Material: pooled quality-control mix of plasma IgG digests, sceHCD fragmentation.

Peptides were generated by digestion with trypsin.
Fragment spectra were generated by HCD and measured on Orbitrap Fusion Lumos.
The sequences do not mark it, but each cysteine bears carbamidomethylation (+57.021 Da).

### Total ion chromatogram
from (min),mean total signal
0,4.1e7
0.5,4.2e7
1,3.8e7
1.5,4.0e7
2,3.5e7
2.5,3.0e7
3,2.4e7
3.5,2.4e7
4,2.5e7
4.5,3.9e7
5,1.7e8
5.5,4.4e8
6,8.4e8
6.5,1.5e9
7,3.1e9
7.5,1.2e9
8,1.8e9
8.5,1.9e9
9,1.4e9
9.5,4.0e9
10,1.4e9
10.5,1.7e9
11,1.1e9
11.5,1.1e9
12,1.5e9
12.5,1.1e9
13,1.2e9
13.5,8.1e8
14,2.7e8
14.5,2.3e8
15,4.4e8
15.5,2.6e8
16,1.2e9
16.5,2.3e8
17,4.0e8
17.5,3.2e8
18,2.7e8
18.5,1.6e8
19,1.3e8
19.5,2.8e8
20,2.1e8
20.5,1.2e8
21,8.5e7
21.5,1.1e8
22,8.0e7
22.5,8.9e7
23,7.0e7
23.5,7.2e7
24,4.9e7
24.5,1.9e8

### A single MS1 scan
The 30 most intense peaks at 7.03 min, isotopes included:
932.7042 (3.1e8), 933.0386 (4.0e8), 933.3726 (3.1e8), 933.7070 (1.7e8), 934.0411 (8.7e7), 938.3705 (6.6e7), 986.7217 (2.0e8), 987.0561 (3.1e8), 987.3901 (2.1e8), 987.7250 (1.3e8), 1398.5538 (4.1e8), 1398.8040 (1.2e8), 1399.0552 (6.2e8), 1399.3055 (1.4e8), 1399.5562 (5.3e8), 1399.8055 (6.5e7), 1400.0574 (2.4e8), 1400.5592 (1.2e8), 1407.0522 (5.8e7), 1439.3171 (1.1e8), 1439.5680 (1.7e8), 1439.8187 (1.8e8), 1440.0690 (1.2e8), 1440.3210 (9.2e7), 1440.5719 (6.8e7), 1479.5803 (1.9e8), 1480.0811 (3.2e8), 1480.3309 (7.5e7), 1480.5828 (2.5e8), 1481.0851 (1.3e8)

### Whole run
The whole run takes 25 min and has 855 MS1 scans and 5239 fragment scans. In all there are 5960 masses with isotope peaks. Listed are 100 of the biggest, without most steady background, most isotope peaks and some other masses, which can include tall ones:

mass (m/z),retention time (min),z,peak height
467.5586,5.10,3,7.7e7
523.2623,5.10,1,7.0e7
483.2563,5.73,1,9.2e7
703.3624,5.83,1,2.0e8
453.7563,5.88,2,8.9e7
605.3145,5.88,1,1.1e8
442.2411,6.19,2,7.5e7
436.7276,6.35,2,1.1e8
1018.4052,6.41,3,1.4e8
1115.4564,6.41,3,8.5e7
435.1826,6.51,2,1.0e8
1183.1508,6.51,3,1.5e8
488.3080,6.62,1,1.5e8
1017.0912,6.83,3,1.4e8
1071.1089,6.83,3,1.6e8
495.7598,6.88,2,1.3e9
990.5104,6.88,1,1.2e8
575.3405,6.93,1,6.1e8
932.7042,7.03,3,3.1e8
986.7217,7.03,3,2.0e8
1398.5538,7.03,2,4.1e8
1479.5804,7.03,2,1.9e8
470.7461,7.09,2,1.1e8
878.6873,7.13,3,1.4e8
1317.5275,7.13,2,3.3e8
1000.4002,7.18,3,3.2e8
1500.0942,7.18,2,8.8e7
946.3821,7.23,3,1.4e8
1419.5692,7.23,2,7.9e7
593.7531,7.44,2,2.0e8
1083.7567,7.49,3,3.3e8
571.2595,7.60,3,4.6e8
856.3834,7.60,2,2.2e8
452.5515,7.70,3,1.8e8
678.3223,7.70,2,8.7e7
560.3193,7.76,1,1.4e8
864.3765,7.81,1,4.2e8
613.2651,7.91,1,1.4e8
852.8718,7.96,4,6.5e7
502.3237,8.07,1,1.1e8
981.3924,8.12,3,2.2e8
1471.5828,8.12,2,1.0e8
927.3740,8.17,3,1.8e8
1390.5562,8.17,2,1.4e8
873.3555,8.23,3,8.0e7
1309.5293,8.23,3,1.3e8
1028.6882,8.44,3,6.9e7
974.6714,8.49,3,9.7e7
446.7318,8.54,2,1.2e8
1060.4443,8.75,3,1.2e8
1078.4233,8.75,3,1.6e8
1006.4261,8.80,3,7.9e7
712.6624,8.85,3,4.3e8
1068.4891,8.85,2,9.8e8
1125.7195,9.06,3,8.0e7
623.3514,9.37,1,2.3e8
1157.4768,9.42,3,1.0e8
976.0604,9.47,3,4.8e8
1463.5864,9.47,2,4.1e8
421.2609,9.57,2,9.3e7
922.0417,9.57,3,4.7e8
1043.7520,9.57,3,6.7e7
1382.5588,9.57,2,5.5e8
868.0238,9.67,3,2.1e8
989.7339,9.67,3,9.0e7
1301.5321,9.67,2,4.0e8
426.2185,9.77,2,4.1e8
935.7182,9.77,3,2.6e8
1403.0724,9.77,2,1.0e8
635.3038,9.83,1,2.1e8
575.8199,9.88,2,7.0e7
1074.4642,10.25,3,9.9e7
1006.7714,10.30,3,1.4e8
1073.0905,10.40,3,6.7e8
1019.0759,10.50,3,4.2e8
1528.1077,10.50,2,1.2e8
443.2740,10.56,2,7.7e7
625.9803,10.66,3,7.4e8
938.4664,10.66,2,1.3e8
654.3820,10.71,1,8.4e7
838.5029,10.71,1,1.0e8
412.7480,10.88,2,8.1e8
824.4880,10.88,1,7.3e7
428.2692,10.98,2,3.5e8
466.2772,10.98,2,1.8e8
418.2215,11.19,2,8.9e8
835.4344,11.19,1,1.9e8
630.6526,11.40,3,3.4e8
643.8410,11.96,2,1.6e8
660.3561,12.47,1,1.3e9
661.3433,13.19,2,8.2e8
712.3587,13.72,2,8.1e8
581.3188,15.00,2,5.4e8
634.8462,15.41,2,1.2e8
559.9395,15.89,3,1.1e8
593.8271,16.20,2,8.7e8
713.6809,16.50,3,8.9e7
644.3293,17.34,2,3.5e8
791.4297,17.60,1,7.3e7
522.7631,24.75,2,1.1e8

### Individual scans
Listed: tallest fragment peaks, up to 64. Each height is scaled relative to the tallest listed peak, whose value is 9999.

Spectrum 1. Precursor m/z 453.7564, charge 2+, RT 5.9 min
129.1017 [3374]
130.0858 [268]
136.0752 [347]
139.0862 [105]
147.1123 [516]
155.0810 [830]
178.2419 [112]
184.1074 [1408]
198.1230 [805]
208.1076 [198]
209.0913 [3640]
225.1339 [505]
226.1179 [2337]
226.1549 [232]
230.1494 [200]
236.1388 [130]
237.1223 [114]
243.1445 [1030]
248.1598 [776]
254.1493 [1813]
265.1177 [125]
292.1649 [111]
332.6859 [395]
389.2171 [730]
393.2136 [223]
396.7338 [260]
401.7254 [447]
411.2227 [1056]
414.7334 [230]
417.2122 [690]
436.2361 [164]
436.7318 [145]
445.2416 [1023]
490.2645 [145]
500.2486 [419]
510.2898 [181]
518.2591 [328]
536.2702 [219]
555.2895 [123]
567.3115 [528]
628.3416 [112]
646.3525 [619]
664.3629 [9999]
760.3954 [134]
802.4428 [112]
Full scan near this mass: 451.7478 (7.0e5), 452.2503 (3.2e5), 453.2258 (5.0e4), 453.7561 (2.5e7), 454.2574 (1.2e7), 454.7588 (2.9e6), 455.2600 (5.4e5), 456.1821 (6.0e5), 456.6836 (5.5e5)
Best candidate: NKPGVYTK
Match probability: 0.99
Not ruled out: -
Source protein: Trypsin (P00761, Sus scrofa) (or a close relative), a common contaminant
Peak assignments:
129.1017 y1-H2O
130.0858 y1-NH3
136.0752 imm Y
147.1123 y1
155.0810 int. PG
225.1339 b2-H2O
226.1179 b2-NH3
226.1549 int. KP
230.1494 y2-H2O
237.1223 int. YT-CO
243.1445 b2
248.1598 y2
254.1493 int. PGV
265.1177 int. YT
332.6859 y6²⁺
393.2136 y3-H2O
396.7338 y7²⁺
411.2227 y3
417.2122 int. PGVY
445.2416 prec-NH3²⁺
510.2898 y4
518.2591 int. PGVYT
567.3115 y5
646.3525 y6-H2O
664.3629 y6
760.3954 b7

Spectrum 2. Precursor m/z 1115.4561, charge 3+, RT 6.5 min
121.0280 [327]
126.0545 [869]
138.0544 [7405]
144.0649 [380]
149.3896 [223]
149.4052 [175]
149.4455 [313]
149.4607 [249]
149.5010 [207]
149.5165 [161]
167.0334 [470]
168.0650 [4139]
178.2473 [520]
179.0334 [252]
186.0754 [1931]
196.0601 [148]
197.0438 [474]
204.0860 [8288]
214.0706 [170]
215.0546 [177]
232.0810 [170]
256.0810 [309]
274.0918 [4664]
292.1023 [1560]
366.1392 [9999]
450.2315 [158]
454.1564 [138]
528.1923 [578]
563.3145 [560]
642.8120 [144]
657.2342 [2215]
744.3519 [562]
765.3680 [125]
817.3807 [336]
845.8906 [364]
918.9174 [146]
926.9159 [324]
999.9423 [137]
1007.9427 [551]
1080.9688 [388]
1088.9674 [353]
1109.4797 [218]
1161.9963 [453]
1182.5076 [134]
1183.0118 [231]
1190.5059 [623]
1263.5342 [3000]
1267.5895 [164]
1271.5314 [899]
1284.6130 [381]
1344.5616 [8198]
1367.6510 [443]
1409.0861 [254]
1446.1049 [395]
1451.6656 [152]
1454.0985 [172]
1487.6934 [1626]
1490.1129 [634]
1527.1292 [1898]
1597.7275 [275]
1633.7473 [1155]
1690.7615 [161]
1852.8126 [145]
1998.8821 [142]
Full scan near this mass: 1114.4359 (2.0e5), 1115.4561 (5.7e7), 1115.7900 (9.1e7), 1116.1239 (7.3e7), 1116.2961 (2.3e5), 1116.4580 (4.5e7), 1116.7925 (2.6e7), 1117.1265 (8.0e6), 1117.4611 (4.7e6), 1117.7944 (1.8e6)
Best candidate: YKN(+2059.73)NSDISSTR
Match probability: 0.90
Not ruled out: -
Source protein: Immunoglobulin heavy constant mu (IGHM, P01871)
Peak assignments:
138.0544 oxonium HexNAc fragment
144.0649 oxonium HexNAc fragment
168.0650 oxonium HexNAc-2H2O
186.0754 oxonium HexNAc-H2O
204.0860 oxonium HexNAc
274.0918 oxonium NeuAc-H2O
292.1023 oxonium NeuAc
366.1392 oxonium HexHexNAc
450.2315 y4
528.1923 oxonium Hex2HexNAc
563.3145 y5
642.8120 Y0²⁺
657.2342 oxonium HexHexNAcNeuAc
744.3519 Y1²⁺
765.3680 y7
817.3807 b7-H2O
845.8906 Y2²⁺
918.9174 Y2+Fuc²⁺
926.9159 Y3²⁺
1007.9427 Y4²⁺
1088.9674 Y5²⁺
1284.6130 Y0
1487.6934 Y1
1633.7473 Y1+Fuc
1690.7615 Y2
1852.8126 Y3

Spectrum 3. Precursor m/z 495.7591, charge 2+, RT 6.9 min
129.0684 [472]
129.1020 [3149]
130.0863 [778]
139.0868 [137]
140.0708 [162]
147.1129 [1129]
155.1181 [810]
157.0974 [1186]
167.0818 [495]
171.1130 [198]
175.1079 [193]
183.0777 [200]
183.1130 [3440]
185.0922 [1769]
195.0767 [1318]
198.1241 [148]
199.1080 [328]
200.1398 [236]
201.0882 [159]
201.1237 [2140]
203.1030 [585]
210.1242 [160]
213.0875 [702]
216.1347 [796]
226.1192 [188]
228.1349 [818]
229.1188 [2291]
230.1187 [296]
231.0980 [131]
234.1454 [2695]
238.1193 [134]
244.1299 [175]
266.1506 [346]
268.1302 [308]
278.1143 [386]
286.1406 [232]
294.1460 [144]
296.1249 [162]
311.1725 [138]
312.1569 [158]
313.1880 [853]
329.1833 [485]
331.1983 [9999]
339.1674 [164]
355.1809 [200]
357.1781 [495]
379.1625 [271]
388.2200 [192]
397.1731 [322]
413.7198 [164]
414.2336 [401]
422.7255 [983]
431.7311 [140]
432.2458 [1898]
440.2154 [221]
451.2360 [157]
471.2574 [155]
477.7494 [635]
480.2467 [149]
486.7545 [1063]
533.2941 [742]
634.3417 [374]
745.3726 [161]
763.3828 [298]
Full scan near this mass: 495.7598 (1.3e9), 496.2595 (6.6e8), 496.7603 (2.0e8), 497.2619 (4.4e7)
Best candidate: AGVETTTPSK
Match probability: 0.99
Not ruled out: -
Source protein: Immunoglobulin lambda constant 2 (IGLC2, P0DOY2) (or a close relative)
Peak assignments:
129.0684 b2
129.1020 y1-H2O
130.0863 y1-NH3
147.1129 y1
157.0974 int. GV
167.0818 int. PS-H2O
171.1130 int. TP-CO
175.1079 int. TT-CO
185.0922 int. PS
199.1080 int. TP
200.1398 a3
201.1237 int. VE-CO
203.1030 int. TT
210.1242 b3-H2O
213.0875 int. ET-H2O
216.1347 y2-H2O
228.1349 b3
229.1188 int. VE
231.0980 int. ET
234.1454 y2
268.1302 int. GVE-H2O
286.1406 int. GVE
313.1880 y3-H2O
329.1833 a4
331.1983 y3
339.1674 b4-H2O
357.1781 b4
414.2336 y4-H2O
422.7255 y8-H2O²⁺
431.7311 y8²⁺
432.2458 y4
440.2154 b5-H2O
451.2360 y9-H2O²⁺
486.7545 prec-H2O²⁺
533.2941 y5
634.3417 y6
745.3726 y7-H2O
763.3828 y7

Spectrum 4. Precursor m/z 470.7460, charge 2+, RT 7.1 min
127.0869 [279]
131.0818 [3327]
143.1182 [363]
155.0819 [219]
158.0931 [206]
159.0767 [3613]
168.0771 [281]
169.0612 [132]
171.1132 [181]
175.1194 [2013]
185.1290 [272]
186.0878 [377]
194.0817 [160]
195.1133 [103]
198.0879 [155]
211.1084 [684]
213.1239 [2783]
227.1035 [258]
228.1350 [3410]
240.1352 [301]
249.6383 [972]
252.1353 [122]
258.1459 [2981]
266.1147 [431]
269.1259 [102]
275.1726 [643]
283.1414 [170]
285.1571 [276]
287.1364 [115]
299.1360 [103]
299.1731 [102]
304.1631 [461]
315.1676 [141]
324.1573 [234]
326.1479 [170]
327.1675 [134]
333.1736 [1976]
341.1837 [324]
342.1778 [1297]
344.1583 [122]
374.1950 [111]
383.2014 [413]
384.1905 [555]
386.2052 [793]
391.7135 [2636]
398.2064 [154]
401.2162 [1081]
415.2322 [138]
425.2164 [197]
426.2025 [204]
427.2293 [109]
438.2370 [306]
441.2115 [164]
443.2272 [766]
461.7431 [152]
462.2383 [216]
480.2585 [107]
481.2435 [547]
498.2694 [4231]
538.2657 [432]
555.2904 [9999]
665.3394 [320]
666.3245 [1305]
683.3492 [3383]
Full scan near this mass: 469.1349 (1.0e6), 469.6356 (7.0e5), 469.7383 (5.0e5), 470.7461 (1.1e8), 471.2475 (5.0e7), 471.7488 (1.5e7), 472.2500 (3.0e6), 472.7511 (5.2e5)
Best candidate: SAVQGPPER
Match probability: 0.99
Not ruled out: -
Source protein: Immunoglobulin heavy constant alpha 1 (IGHA1, P01876) (or a close relative)
Peak assignments:
127.0869 int. GP-CO
131.0818 a2
143.1182 int. AV-CO
155.0819 int. GP
158.0931 y1-NH3
159.0767 b2
171.1132 int. AV
175.1194 y1
186.0878 int. QG
195.1133 int. PP
227.1035 int. PE
228.1350 int. VQ
240.1352 b3-H2O
249.6383 y4²⁺
252.1353 int. GPP
258.1459 b3
283.1414 int. QGP
285.1571 int. VQG
287.1364 y2-NH3
299.1731 int. AVQ
304.1631 y2
324.1573 int. PPE
333.1736 y6-H2O²⁺
342.1778 y6²⁺
383.2014 y3-H2O
384.1905 y3-NH3
386.2052 b4
391.7135 y7²⁺
401.2162 y3
415.2322 a5
425.2164 b5-H2O
426.2025 b5-NH3
427.2293 y8²⁺
443.2272 b5
461.7431 prec-H2O²⁺
462.2383 prec-NH3²⁺
480.2585 y4-H2O
481.2435 y4-NH3
498.2694 y4
538.2657 y5-NH3
555.2904 y5
665.3394 y6-H2O
666.3245 y6-NH3
683.3492 y6

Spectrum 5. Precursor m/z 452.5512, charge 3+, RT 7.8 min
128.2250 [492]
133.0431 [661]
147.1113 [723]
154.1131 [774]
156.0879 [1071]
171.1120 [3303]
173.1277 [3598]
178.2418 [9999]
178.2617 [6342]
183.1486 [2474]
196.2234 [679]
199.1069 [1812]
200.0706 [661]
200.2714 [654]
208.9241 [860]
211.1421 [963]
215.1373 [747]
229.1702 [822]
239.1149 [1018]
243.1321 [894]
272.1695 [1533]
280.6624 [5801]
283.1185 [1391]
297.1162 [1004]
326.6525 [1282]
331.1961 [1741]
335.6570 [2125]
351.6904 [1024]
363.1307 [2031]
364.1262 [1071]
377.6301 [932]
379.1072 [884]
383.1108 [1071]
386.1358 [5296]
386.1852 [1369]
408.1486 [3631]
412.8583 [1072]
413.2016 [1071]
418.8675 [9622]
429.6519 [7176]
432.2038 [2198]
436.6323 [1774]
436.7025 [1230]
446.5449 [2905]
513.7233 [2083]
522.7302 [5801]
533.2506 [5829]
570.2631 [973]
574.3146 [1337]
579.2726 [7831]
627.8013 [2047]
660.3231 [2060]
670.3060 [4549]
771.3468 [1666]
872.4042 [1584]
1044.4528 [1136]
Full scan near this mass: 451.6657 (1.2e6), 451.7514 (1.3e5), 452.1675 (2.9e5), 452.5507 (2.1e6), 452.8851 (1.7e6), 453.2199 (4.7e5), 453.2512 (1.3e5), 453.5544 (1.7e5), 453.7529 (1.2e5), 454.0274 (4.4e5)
Best candidate: TPLGDTTHTCPR
Match probability: 0.99
Not ruled out: -
Source protein: Immunoglobulin heavy constant gamma 3 (IGHG3, P01860)
Peak assignments:
133.0431 imm C(cam)
171.1120 a2
199.1069 b2
272.1695 y2
326.6525 y5-H2O²⁺
335.6570 y5²⁺
386.1852 y6²⁺
418.8675 y11³⁺
432.2038 y3
436.7025 y7²⁺
446.5449 prec-H2O³⁺
513.7233 y9-H2O²⁺
522.7302 y9²⁺
533.2506 y4
570.2631 y10-H2O²⁺
579.2726 y10²⁺
627.8013 y11²⁺
670.3060 y5
771.3468 y6
872.4042 y7
1044.4528 y9

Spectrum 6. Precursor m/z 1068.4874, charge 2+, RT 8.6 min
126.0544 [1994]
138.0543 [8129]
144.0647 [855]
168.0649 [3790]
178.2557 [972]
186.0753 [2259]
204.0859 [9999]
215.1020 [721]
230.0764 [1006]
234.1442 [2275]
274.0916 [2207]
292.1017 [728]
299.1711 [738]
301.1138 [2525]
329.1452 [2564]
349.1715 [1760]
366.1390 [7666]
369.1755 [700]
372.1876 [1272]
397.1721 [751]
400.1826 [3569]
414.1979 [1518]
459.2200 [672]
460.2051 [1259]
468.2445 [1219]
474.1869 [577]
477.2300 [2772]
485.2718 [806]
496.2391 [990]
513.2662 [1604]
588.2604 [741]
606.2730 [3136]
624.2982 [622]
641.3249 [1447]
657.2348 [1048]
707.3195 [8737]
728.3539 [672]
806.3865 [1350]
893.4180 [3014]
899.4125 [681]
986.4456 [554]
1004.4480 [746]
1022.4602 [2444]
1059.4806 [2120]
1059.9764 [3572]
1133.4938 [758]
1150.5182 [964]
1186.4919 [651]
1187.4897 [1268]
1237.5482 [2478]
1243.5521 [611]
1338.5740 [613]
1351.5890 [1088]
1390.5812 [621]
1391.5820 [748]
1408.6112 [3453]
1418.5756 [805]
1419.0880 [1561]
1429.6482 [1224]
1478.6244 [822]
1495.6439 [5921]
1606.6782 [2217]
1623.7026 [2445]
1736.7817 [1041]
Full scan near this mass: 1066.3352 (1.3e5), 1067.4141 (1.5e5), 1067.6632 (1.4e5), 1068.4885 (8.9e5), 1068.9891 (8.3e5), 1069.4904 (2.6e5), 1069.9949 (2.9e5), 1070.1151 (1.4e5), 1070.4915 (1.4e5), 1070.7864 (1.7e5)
Best candidate: VDNALQSGNSQESVTEQDSK
Match probability: 0.99
Not ruled out: -
Source protein: Immunoglobulin kappa light chain (P0DOX7) (or a close relative)
Peak assignments:
215.1020 b2
230.0764 int. DN
234.1442 y2
299.1711 int. NAL
301.1138 int. DNA
329.1452 b3
349.1715 y3
372.1876 a4
400.1826 b4
414.1979 int. DNAL
459.2200 y4-H2O
460.2051 y4-NH3
477.2300 y4
485.2718 a5
496.2391 b5-NH3
513.2662 b5
588.2604 y5-H2O
606.2730 y5
624.2982 b6-NH3
641.3249 b6
707.3195 y6
728.3539 b7
806.3865 y7
893.4180 y8
899.4125 b9
986.4456 b10
1004.4480 y9-H2O
1022.4602 y9
1059.4806 prec-H2O²⁺
1059.9764 prec-NH3²⁺
1133.4938 y10-NH3
1150.5182 y10
1237.5482 y11
1243.5521 b12
1351.5890 y12
1391.5820 y13-NH3
1408.6112 y13
1429.6482 b14
1478.6244 y14-NH3
1495.6439 y14
1606.6782 y15-NH3
1623.7026 y15
1736.7817 y16

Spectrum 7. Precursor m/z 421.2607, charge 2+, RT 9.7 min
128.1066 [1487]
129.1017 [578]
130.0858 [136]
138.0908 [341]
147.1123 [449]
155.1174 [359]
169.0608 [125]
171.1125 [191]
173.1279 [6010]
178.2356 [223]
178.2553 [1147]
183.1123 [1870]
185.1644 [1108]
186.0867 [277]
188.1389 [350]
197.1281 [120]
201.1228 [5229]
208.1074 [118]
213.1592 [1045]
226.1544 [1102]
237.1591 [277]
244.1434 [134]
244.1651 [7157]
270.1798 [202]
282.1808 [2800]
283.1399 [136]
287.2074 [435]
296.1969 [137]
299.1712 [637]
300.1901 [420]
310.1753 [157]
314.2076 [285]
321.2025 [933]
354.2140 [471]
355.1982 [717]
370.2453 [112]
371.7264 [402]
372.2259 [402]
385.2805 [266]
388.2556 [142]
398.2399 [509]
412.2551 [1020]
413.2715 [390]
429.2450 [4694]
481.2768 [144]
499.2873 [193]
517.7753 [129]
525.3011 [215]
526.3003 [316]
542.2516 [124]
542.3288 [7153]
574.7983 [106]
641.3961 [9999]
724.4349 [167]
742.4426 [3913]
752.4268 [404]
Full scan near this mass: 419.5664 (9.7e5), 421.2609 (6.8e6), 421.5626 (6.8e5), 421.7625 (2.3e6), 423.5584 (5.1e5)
Best candidate: VTVLGQPK
Match probability: 0.99
Not ruled out: -
Source protein: Immunoglobulin lambda-1 light chain (P0DOX8) (or a close relative)
Peak assignments:
129.1017 y1-H2O
130.0858 y1-NH3
147.1123 y1
171.1125 int. LG
173.1279 a2
183.1123 b2-H2O
185.1644 int. VL-CO
186.0867 int. GQ
201.1228 b2
213.1592 int. VL
226.1544 y2-H2O
244.1651 y2
270.1798 int. VLG
282.1808 b3-H2O
283.1399 int. GQP
296.1969 int. TVL-H2O
299.1712 int. LGQ
300.1901 b3
314.2076 int. TVL
321.2025 y6²⁺
354.2140 y3-H2O
355.1982 y3-NH3
371.7264 y7²⁺
372.2259 y3
385.2805 a4
398.2399 int. VLGQ
412.2551 prec-H2O²⁺
413.2715 b4
429.2450 y4
525.3011 y5-NH3
542.3288 y5
641.3961 y6
724.4349 y7-H2O
742.4426 y7

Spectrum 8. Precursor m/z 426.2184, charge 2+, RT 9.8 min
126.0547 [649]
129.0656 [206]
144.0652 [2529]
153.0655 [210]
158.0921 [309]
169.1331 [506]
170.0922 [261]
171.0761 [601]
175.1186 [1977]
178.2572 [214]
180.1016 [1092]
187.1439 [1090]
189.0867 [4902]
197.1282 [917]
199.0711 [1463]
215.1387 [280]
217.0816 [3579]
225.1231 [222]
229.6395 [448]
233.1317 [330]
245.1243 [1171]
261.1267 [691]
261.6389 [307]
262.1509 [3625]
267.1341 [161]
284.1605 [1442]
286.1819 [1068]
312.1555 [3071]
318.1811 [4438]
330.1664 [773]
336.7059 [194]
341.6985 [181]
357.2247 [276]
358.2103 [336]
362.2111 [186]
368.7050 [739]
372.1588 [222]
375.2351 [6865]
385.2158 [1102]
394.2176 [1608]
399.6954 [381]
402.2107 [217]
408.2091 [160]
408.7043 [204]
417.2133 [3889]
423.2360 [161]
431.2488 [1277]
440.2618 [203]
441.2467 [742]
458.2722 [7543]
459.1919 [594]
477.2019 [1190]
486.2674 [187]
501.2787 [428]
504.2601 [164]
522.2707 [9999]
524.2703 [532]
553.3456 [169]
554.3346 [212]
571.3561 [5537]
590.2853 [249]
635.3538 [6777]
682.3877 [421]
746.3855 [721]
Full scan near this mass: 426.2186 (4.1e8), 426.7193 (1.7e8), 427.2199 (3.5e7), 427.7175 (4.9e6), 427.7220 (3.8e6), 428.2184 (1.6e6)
Best candidate: DTLM(+15.99)ISR
Match probability: 0.99
Not ruled out: -
Source protein: Immunoglobulin gamma-1 heavy chain (P0DOX5) (or a close relative)
Peak assignments:
158.0921 y1-NH3
175.1186 y1
187.1439 int. TL-CO
189.0867 a2
197.1282 int. TL-H2O
199.0711 b2-H2O
215.1387 int. TL
217.0816 b2
229.6395 y4-CH4SO²⁺
233.1317 int. LM(+15.99)-CO
245.1243 y2-NH3
261.1267 int. LM(+15.99)
261.6389 y4²⁺
262.1509 y2
286.1819 y5-CH4SO²⁺
312.1555 b3-H2O
318.1811 y5²⁺
330.1664 b3
336.7059 y6-CH4SO²⁺
357.2247 y3-H2O
358.2103 y3-NH3
368.7050 y6²⁺
375.2351 y3
394.2176 prec-CH4SO²⁺
417.2133 prec-H2O²⁺
458.2722 y4-CH4SO
459.1919 b4-H2O
477.2019 b4
504.2601 y4-H2O
522.2707 y4
571.3561 y5-CH4SO
590.2853 b5
635.3538 y5

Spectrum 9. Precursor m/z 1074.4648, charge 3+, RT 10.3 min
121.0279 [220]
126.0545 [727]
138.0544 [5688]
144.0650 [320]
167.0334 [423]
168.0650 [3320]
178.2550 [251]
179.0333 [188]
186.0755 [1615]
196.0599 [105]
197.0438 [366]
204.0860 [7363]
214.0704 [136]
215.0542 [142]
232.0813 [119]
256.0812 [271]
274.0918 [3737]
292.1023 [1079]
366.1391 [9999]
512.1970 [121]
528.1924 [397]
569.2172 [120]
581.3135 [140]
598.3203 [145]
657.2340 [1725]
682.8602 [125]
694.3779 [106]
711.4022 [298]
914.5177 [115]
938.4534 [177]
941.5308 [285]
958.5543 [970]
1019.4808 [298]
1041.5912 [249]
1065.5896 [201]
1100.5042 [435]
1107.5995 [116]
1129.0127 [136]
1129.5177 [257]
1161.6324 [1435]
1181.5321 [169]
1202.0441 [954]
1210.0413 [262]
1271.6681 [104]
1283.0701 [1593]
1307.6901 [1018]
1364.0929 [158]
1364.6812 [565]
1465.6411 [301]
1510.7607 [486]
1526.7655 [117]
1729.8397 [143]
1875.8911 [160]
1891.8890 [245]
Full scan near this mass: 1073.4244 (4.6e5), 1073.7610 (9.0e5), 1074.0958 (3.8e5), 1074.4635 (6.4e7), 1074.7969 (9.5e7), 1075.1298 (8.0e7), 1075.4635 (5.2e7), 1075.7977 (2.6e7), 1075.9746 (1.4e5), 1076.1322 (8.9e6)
Best candidate: TPLTAN(+2262.81)ITK
Match probability: 0.90
Not ruled out: -
Source protein: Immunoglobulin alpha-2 heavy chain (P0DOX2) (or a close relative)
Peak assignments:
138.0544 oxonium HexNAc fragment
144.0650 oxonium HexNAc fragment
168.0650 oxonium HexNAc-2H2O
186.0755 oxonium HexNAc-H2O
204.0860 oxonium HexNAc
274.0918 oxonium NeuAc-H2O
292.1023 oxonium NeuAc
366.1391 oxonium HexHexNAc
512.1970 oxonium HexHexNAcFuc
528.1924 oxonium Hex2HexNAc
581.3135 Y1²⁺
598.3203 b6
657.2340 oxonium HexHexNAcNeuAc
682.8602 Y2²⁺
694.3779 b7-NH3
711.4022 b7
958.5543 Y0
1161.6324 Y1
1307.6901 Y1+Fuc
1510.7607 Y2+Fuc
1526.7655 Y3

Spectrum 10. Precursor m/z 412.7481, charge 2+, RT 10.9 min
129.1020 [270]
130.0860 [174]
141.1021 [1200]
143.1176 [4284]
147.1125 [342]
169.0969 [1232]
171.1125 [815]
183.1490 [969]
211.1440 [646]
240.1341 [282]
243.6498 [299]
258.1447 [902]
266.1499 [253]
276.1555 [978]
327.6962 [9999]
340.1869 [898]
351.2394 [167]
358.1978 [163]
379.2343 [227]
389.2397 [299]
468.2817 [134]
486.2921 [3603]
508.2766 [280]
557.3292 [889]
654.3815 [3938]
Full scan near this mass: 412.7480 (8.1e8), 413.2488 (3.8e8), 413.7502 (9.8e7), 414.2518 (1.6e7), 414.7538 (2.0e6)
Best candidate: GLPAPIEK
Match probability: 0.99
Not ruled out: -
Source protein: Immunoglobulin heavy constant gamma 2 (IGHG2, P01859) (or a close relative)
Peak assignments:
129.1020 y1-H2O
130.0860 y1-NH3
141.1021 int. PA-CO
143.1176 a2
147.1125 y1
169.0969 int. PA
171.1125 b2
183.1490 int. LP-CO
211.1440 int. LP
243.6498 y4²⁺
258.1447 y2-H2O
266.1499 int. PAP
276.1555 y2
327.6962 y6²⁺
340.1869 int. PIE
379.2343 int. LPAP
389.2397 y3
468.2817 y4-H2O
486.2921 y4
508.2766 int. PAPIE
557.3292 y5
654.3815 y6

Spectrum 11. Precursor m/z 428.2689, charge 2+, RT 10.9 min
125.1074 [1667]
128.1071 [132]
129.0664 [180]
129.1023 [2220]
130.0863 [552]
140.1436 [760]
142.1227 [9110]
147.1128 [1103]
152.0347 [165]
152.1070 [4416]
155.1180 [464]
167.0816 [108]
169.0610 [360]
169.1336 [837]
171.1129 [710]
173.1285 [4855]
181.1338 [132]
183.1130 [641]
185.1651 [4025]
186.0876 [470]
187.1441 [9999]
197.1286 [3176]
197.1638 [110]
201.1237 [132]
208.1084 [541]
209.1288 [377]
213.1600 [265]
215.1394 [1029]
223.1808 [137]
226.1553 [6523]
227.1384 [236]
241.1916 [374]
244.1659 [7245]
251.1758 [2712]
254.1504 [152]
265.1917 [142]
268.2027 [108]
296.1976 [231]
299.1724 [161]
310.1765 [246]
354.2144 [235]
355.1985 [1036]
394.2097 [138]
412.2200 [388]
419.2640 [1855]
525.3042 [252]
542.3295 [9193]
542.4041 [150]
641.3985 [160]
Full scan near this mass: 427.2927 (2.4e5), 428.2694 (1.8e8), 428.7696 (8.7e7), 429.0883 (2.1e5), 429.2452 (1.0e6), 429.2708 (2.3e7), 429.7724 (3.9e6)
Best candidate: QGLTVLPK
Match probability: 0.25
Not ruled out: -
Source protein: Isoform 3 of Nuclear pore complex protein Nup153 (NUP153, P49790-3), if the peptide is right
Peak assignments:
129.1023 y1-H2O
130.0863 y1-NH3
147.1128 y1
169.0610 b2-NH3
186.0876 b2
226.1553 y2-H2O
227.1384 y2-NH3
244.1659 y2
299.1724 b3
419.2640 prec-H2O²⁺

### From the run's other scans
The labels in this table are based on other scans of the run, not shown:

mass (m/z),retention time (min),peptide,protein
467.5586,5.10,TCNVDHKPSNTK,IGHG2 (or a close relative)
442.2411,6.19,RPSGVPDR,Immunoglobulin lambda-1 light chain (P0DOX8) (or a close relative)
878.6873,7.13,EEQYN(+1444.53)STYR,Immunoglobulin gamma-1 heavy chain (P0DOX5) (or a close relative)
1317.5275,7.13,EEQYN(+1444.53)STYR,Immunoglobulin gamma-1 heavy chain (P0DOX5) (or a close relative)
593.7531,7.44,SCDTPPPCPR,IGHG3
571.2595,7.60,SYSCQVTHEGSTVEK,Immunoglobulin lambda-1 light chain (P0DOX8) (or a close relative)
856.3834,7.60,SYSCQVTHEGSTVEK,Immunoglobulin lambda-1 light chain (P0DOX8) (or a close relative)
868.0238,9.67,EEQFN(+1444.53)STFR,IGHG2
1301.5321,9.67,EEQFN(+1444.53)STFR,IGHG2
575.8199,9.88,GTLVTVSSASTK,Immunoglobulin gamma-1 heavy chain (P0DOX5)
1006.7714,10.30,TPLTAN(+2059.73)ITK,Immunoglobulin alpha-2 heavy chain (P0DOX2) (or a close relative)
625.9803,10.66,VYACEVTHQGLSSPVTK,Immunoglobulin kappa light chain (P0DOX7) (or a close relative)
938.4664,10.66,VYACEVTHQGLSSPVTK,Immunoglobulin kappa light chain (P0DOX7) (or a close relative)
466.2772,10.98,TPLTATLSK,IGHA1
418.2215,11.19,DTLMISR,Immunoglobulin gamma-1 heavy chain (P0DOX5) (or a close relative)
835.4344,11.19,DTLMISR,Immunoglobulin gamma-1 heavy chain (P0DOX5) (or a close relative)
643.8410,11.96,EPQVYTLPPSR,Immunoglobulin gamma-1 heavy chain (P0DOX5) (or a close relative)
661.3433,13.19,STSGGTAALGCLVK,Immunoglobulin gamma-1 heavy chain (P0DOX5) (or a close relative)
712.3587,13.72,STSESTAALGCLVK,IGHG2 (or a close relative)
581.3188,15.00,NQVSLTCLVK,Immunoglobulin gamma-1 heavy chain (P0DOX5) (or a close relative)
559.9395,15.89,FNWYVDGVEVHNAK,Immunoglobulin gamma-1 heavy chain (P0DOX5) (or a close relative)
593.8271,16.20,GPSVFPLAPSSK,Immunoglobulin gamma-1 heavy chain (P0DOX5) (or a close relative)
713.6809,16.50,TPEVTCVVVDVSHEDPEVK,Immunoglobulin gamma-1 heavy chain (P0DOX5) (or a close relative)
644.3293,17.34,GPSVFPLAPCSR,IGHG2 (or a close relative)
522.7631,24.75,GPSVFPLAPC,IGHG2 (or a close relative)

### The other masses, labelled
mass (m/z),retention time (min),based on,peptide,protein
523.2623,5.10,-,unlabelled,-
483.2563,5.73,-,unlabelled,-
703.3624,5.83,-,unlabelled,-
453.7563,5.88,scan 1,NKPGVYTK,"Trypsin (P00761) of Sus scrofa (or a close relative), a contaminant"
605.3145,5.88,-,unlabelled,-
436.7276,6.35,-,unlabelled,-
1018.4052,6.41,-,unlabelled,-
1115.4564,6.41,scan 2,YKN(+2059.73)NSDISSTR,IGHM
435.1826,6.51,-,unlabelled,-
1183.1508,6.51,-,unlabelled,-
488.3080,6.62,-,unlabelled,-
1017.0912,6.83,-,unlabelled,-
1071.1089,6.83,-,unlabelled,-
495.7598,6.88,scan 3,AGVETTTPSK,IGLC2 (or a close relative)
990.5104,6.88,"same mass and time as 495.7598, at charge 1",AGVETTTPSK,IGLC2 (or a close relative)
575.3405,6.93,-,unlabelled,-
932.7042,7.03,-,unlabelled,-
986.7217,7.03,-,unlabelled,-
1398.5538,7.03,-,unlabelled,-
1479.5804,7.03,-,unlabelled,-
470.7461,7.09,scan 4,SAVQGPPER,IGHA1 (or a close relative)
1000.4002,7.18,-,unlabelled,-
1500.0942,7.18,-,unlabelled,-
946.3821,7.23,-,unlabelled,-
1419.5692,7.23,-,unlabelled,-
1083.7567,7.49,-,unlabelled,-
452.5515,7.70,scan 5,TPLGDTTHTCPR,IGHG3
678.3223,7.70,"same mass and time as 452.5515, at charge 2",TPLGDTTHTCPR,IGHG3
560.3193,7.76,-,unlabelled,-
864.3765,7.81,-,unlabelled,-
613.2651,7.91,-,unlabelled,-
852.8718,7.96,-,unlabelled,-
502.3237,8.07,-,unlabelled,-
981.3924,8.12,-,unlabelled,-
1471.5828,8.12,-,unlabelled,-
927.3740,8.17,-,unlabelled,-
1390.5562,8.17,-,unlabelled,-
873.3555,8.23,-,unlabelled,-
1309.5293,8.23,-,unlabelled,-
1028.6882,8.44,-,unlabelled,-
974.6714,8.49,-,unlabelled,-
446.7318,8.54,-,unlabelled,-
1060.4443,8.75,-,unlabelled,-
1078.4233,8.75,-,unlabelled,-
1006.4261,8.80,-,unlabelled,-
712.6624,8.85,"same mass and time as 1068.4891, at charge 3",VDNALQSGNSQESVTEQDSK,Immunoglobulin kappa light chain (P0DOX7) (or a close relative)
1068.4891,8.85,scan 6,VDNALQSGNSQESVTEQDSK,Immunoglobulin kappa light chain (P0DOX7) (or a close relative)
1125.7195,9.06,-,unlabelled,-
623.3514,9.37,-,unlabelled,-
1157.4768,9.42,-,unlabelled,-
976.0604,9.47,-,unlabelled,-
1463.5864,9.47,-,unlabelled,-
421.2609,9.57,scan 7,VTVLGQPK,Immunoglobulin lambda-1 light chain (P0DOX8) (or a close relative)
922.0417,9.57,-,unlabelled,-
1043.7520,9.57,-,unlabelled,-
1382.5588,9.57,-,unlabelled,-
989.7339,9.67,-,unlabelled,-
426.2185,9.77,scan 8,DTLM(+15.99)ISR,Immunoglobulin gamma-1 heavy chain (P0DOX5) (or a close relative)
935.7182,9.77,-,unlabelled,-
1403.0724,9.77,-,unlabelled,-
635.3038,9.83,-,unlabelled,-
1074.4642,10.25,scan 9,TPLTAN(+2262.81)ITK,Immunoglobulin alpha-2 heavy chain (P0DOX2) (or a close relative)
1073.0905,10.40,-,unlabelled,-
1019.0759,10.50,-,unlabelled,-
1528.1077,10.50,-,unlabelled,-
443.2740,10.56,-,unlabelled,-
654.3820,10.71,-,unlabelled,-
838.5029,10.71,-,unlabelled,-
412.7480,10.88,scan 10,GLPAPIEK,IGHG2 (or a close relative)
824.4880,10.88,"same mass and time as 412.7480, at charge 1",GLPAPIEK,IGHG2 (or a close relative)
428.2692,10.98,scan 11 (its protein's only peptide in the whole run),QGLTVLPK (only a guess),"NUP153, if the peptide is right (rests on one peptide)"
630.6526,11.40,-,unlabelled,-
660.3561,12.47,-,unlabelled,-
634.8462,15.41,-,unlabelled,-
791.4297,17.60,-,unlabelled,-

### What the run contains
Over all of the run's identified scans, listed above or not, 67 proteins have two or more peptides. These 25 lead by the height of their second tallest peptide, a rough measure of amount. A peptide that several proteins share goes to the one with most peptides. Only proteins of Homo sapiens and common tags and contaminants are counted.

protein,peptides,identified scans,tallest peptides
Immunoglobulin gamma-1 heavy chain (P0DOX5),58,111,1.0e9 8.9e8 8.7e8
"Immunoglobulin heavy constant gamma 2 (IGHG2, P01859)",28,71,8.1e8 8.1e8 4.7e8
Immunoglobulin kappa light chain (P0DOX7) (or a close relative),27,44,9.8e8 7.4e8 4.5e7
"Immunoglobulin heavy constant gamma 3 (IGHG3, P01860)",6,12,2.0e8 1.8e8 1.0e7
Immunoglobulin lambda-1 light chain (P0DOX8) (or a close relative),16,34,4.6e8 1.5e8 9.3e7
Immunoglobulin alpha-2 heavy chain (P0DOX2),20,35,1.4e8 1.3e8 2.9e7
"Trypsin (P00761, Sus scrofa), a common contaminant",12,22,1.6e8 1.1e8 8.9e7
"Immunoglobulin heavy constant alpha 1 (IGHA1, P01876)",12,19,1.8e8 1.1e8 6.0e7
"Immunoglobulin heavy constant mu (IGHM, P01871)",22,61,8.5e7 6.3e7 6.1e7
"Immunoglobulin G-binding protein A (spa, P38507, Staphylococcus aureus), a common contaminant",19,31,4.9e7 4.5e7 3.0e7
"Immunoglobulin heavy constant gamma 4 (IGHG4, P01861)",4,11,1.8e8 4.3e7 4.4e6
"Immunoglobulin lambda constant 2 (IGLC2, P0DOY2) (or a close relative)",3,9,1.3e9 3.1e7 4.5e5
"Immunoglobulin kappa variable 3-20 (IGKV3-20, P01619)",7,12,2.8e7 2.2e7 4.5e6
"Immunoglobulin J chain (JCHAIN, P01591)",6,10,4.1e7 1.1e7 8.0e6
"Immunoglobulin lambda variable 1-51 (IGLV1-51, P01701)",3,3,2.9e7 1.0e7 2.0e6
"Immunoglobulin heavy variable 3-7 (IGHV3-7, P01780)",5,5,2.1e7 6.5e6 3.8e6
"Complement C1q subcomponent subunit C (C1QC, P02747)",5,5,1.3e7 5.8e6 4.6e6
"Fibronectin (FN1, P02751)",37,47,5.6e6 5.1e6 4.4e6
"Immunoglobulin kappa variable 3D-15 (IGKV3D-15, A0A087WSY6)",3,4,9.8e6 5.1e6 8.1e5
"C4b-binding protein alpha chain (C4BPA, P04003)",10,12,5.3e6 4.3e6 4.2e6
"Clusterin (CLU, P10909)",6,6,1.3e7 4.2e6 1.4e6
"Immunoglobulin lambda variable 1-47 (IGLV1-47, P01700)",5,5,6.5e6 4.1e6 2.8e6
"Immunoglobulin heavy variable 3-72 (IGHV3-72, A0A0B4J1Y9)",2,2,9.8e6 4.1e6
"Immunoglobulin kappa variable 1-27 (IGKV1-27, A0A075B6S5) (or a close relative)",7,8,1.6e7 3.5e6 3.0e6
"Albumin (ALB, P02768)",16,16,5.8e6 3.3e6 2.8e6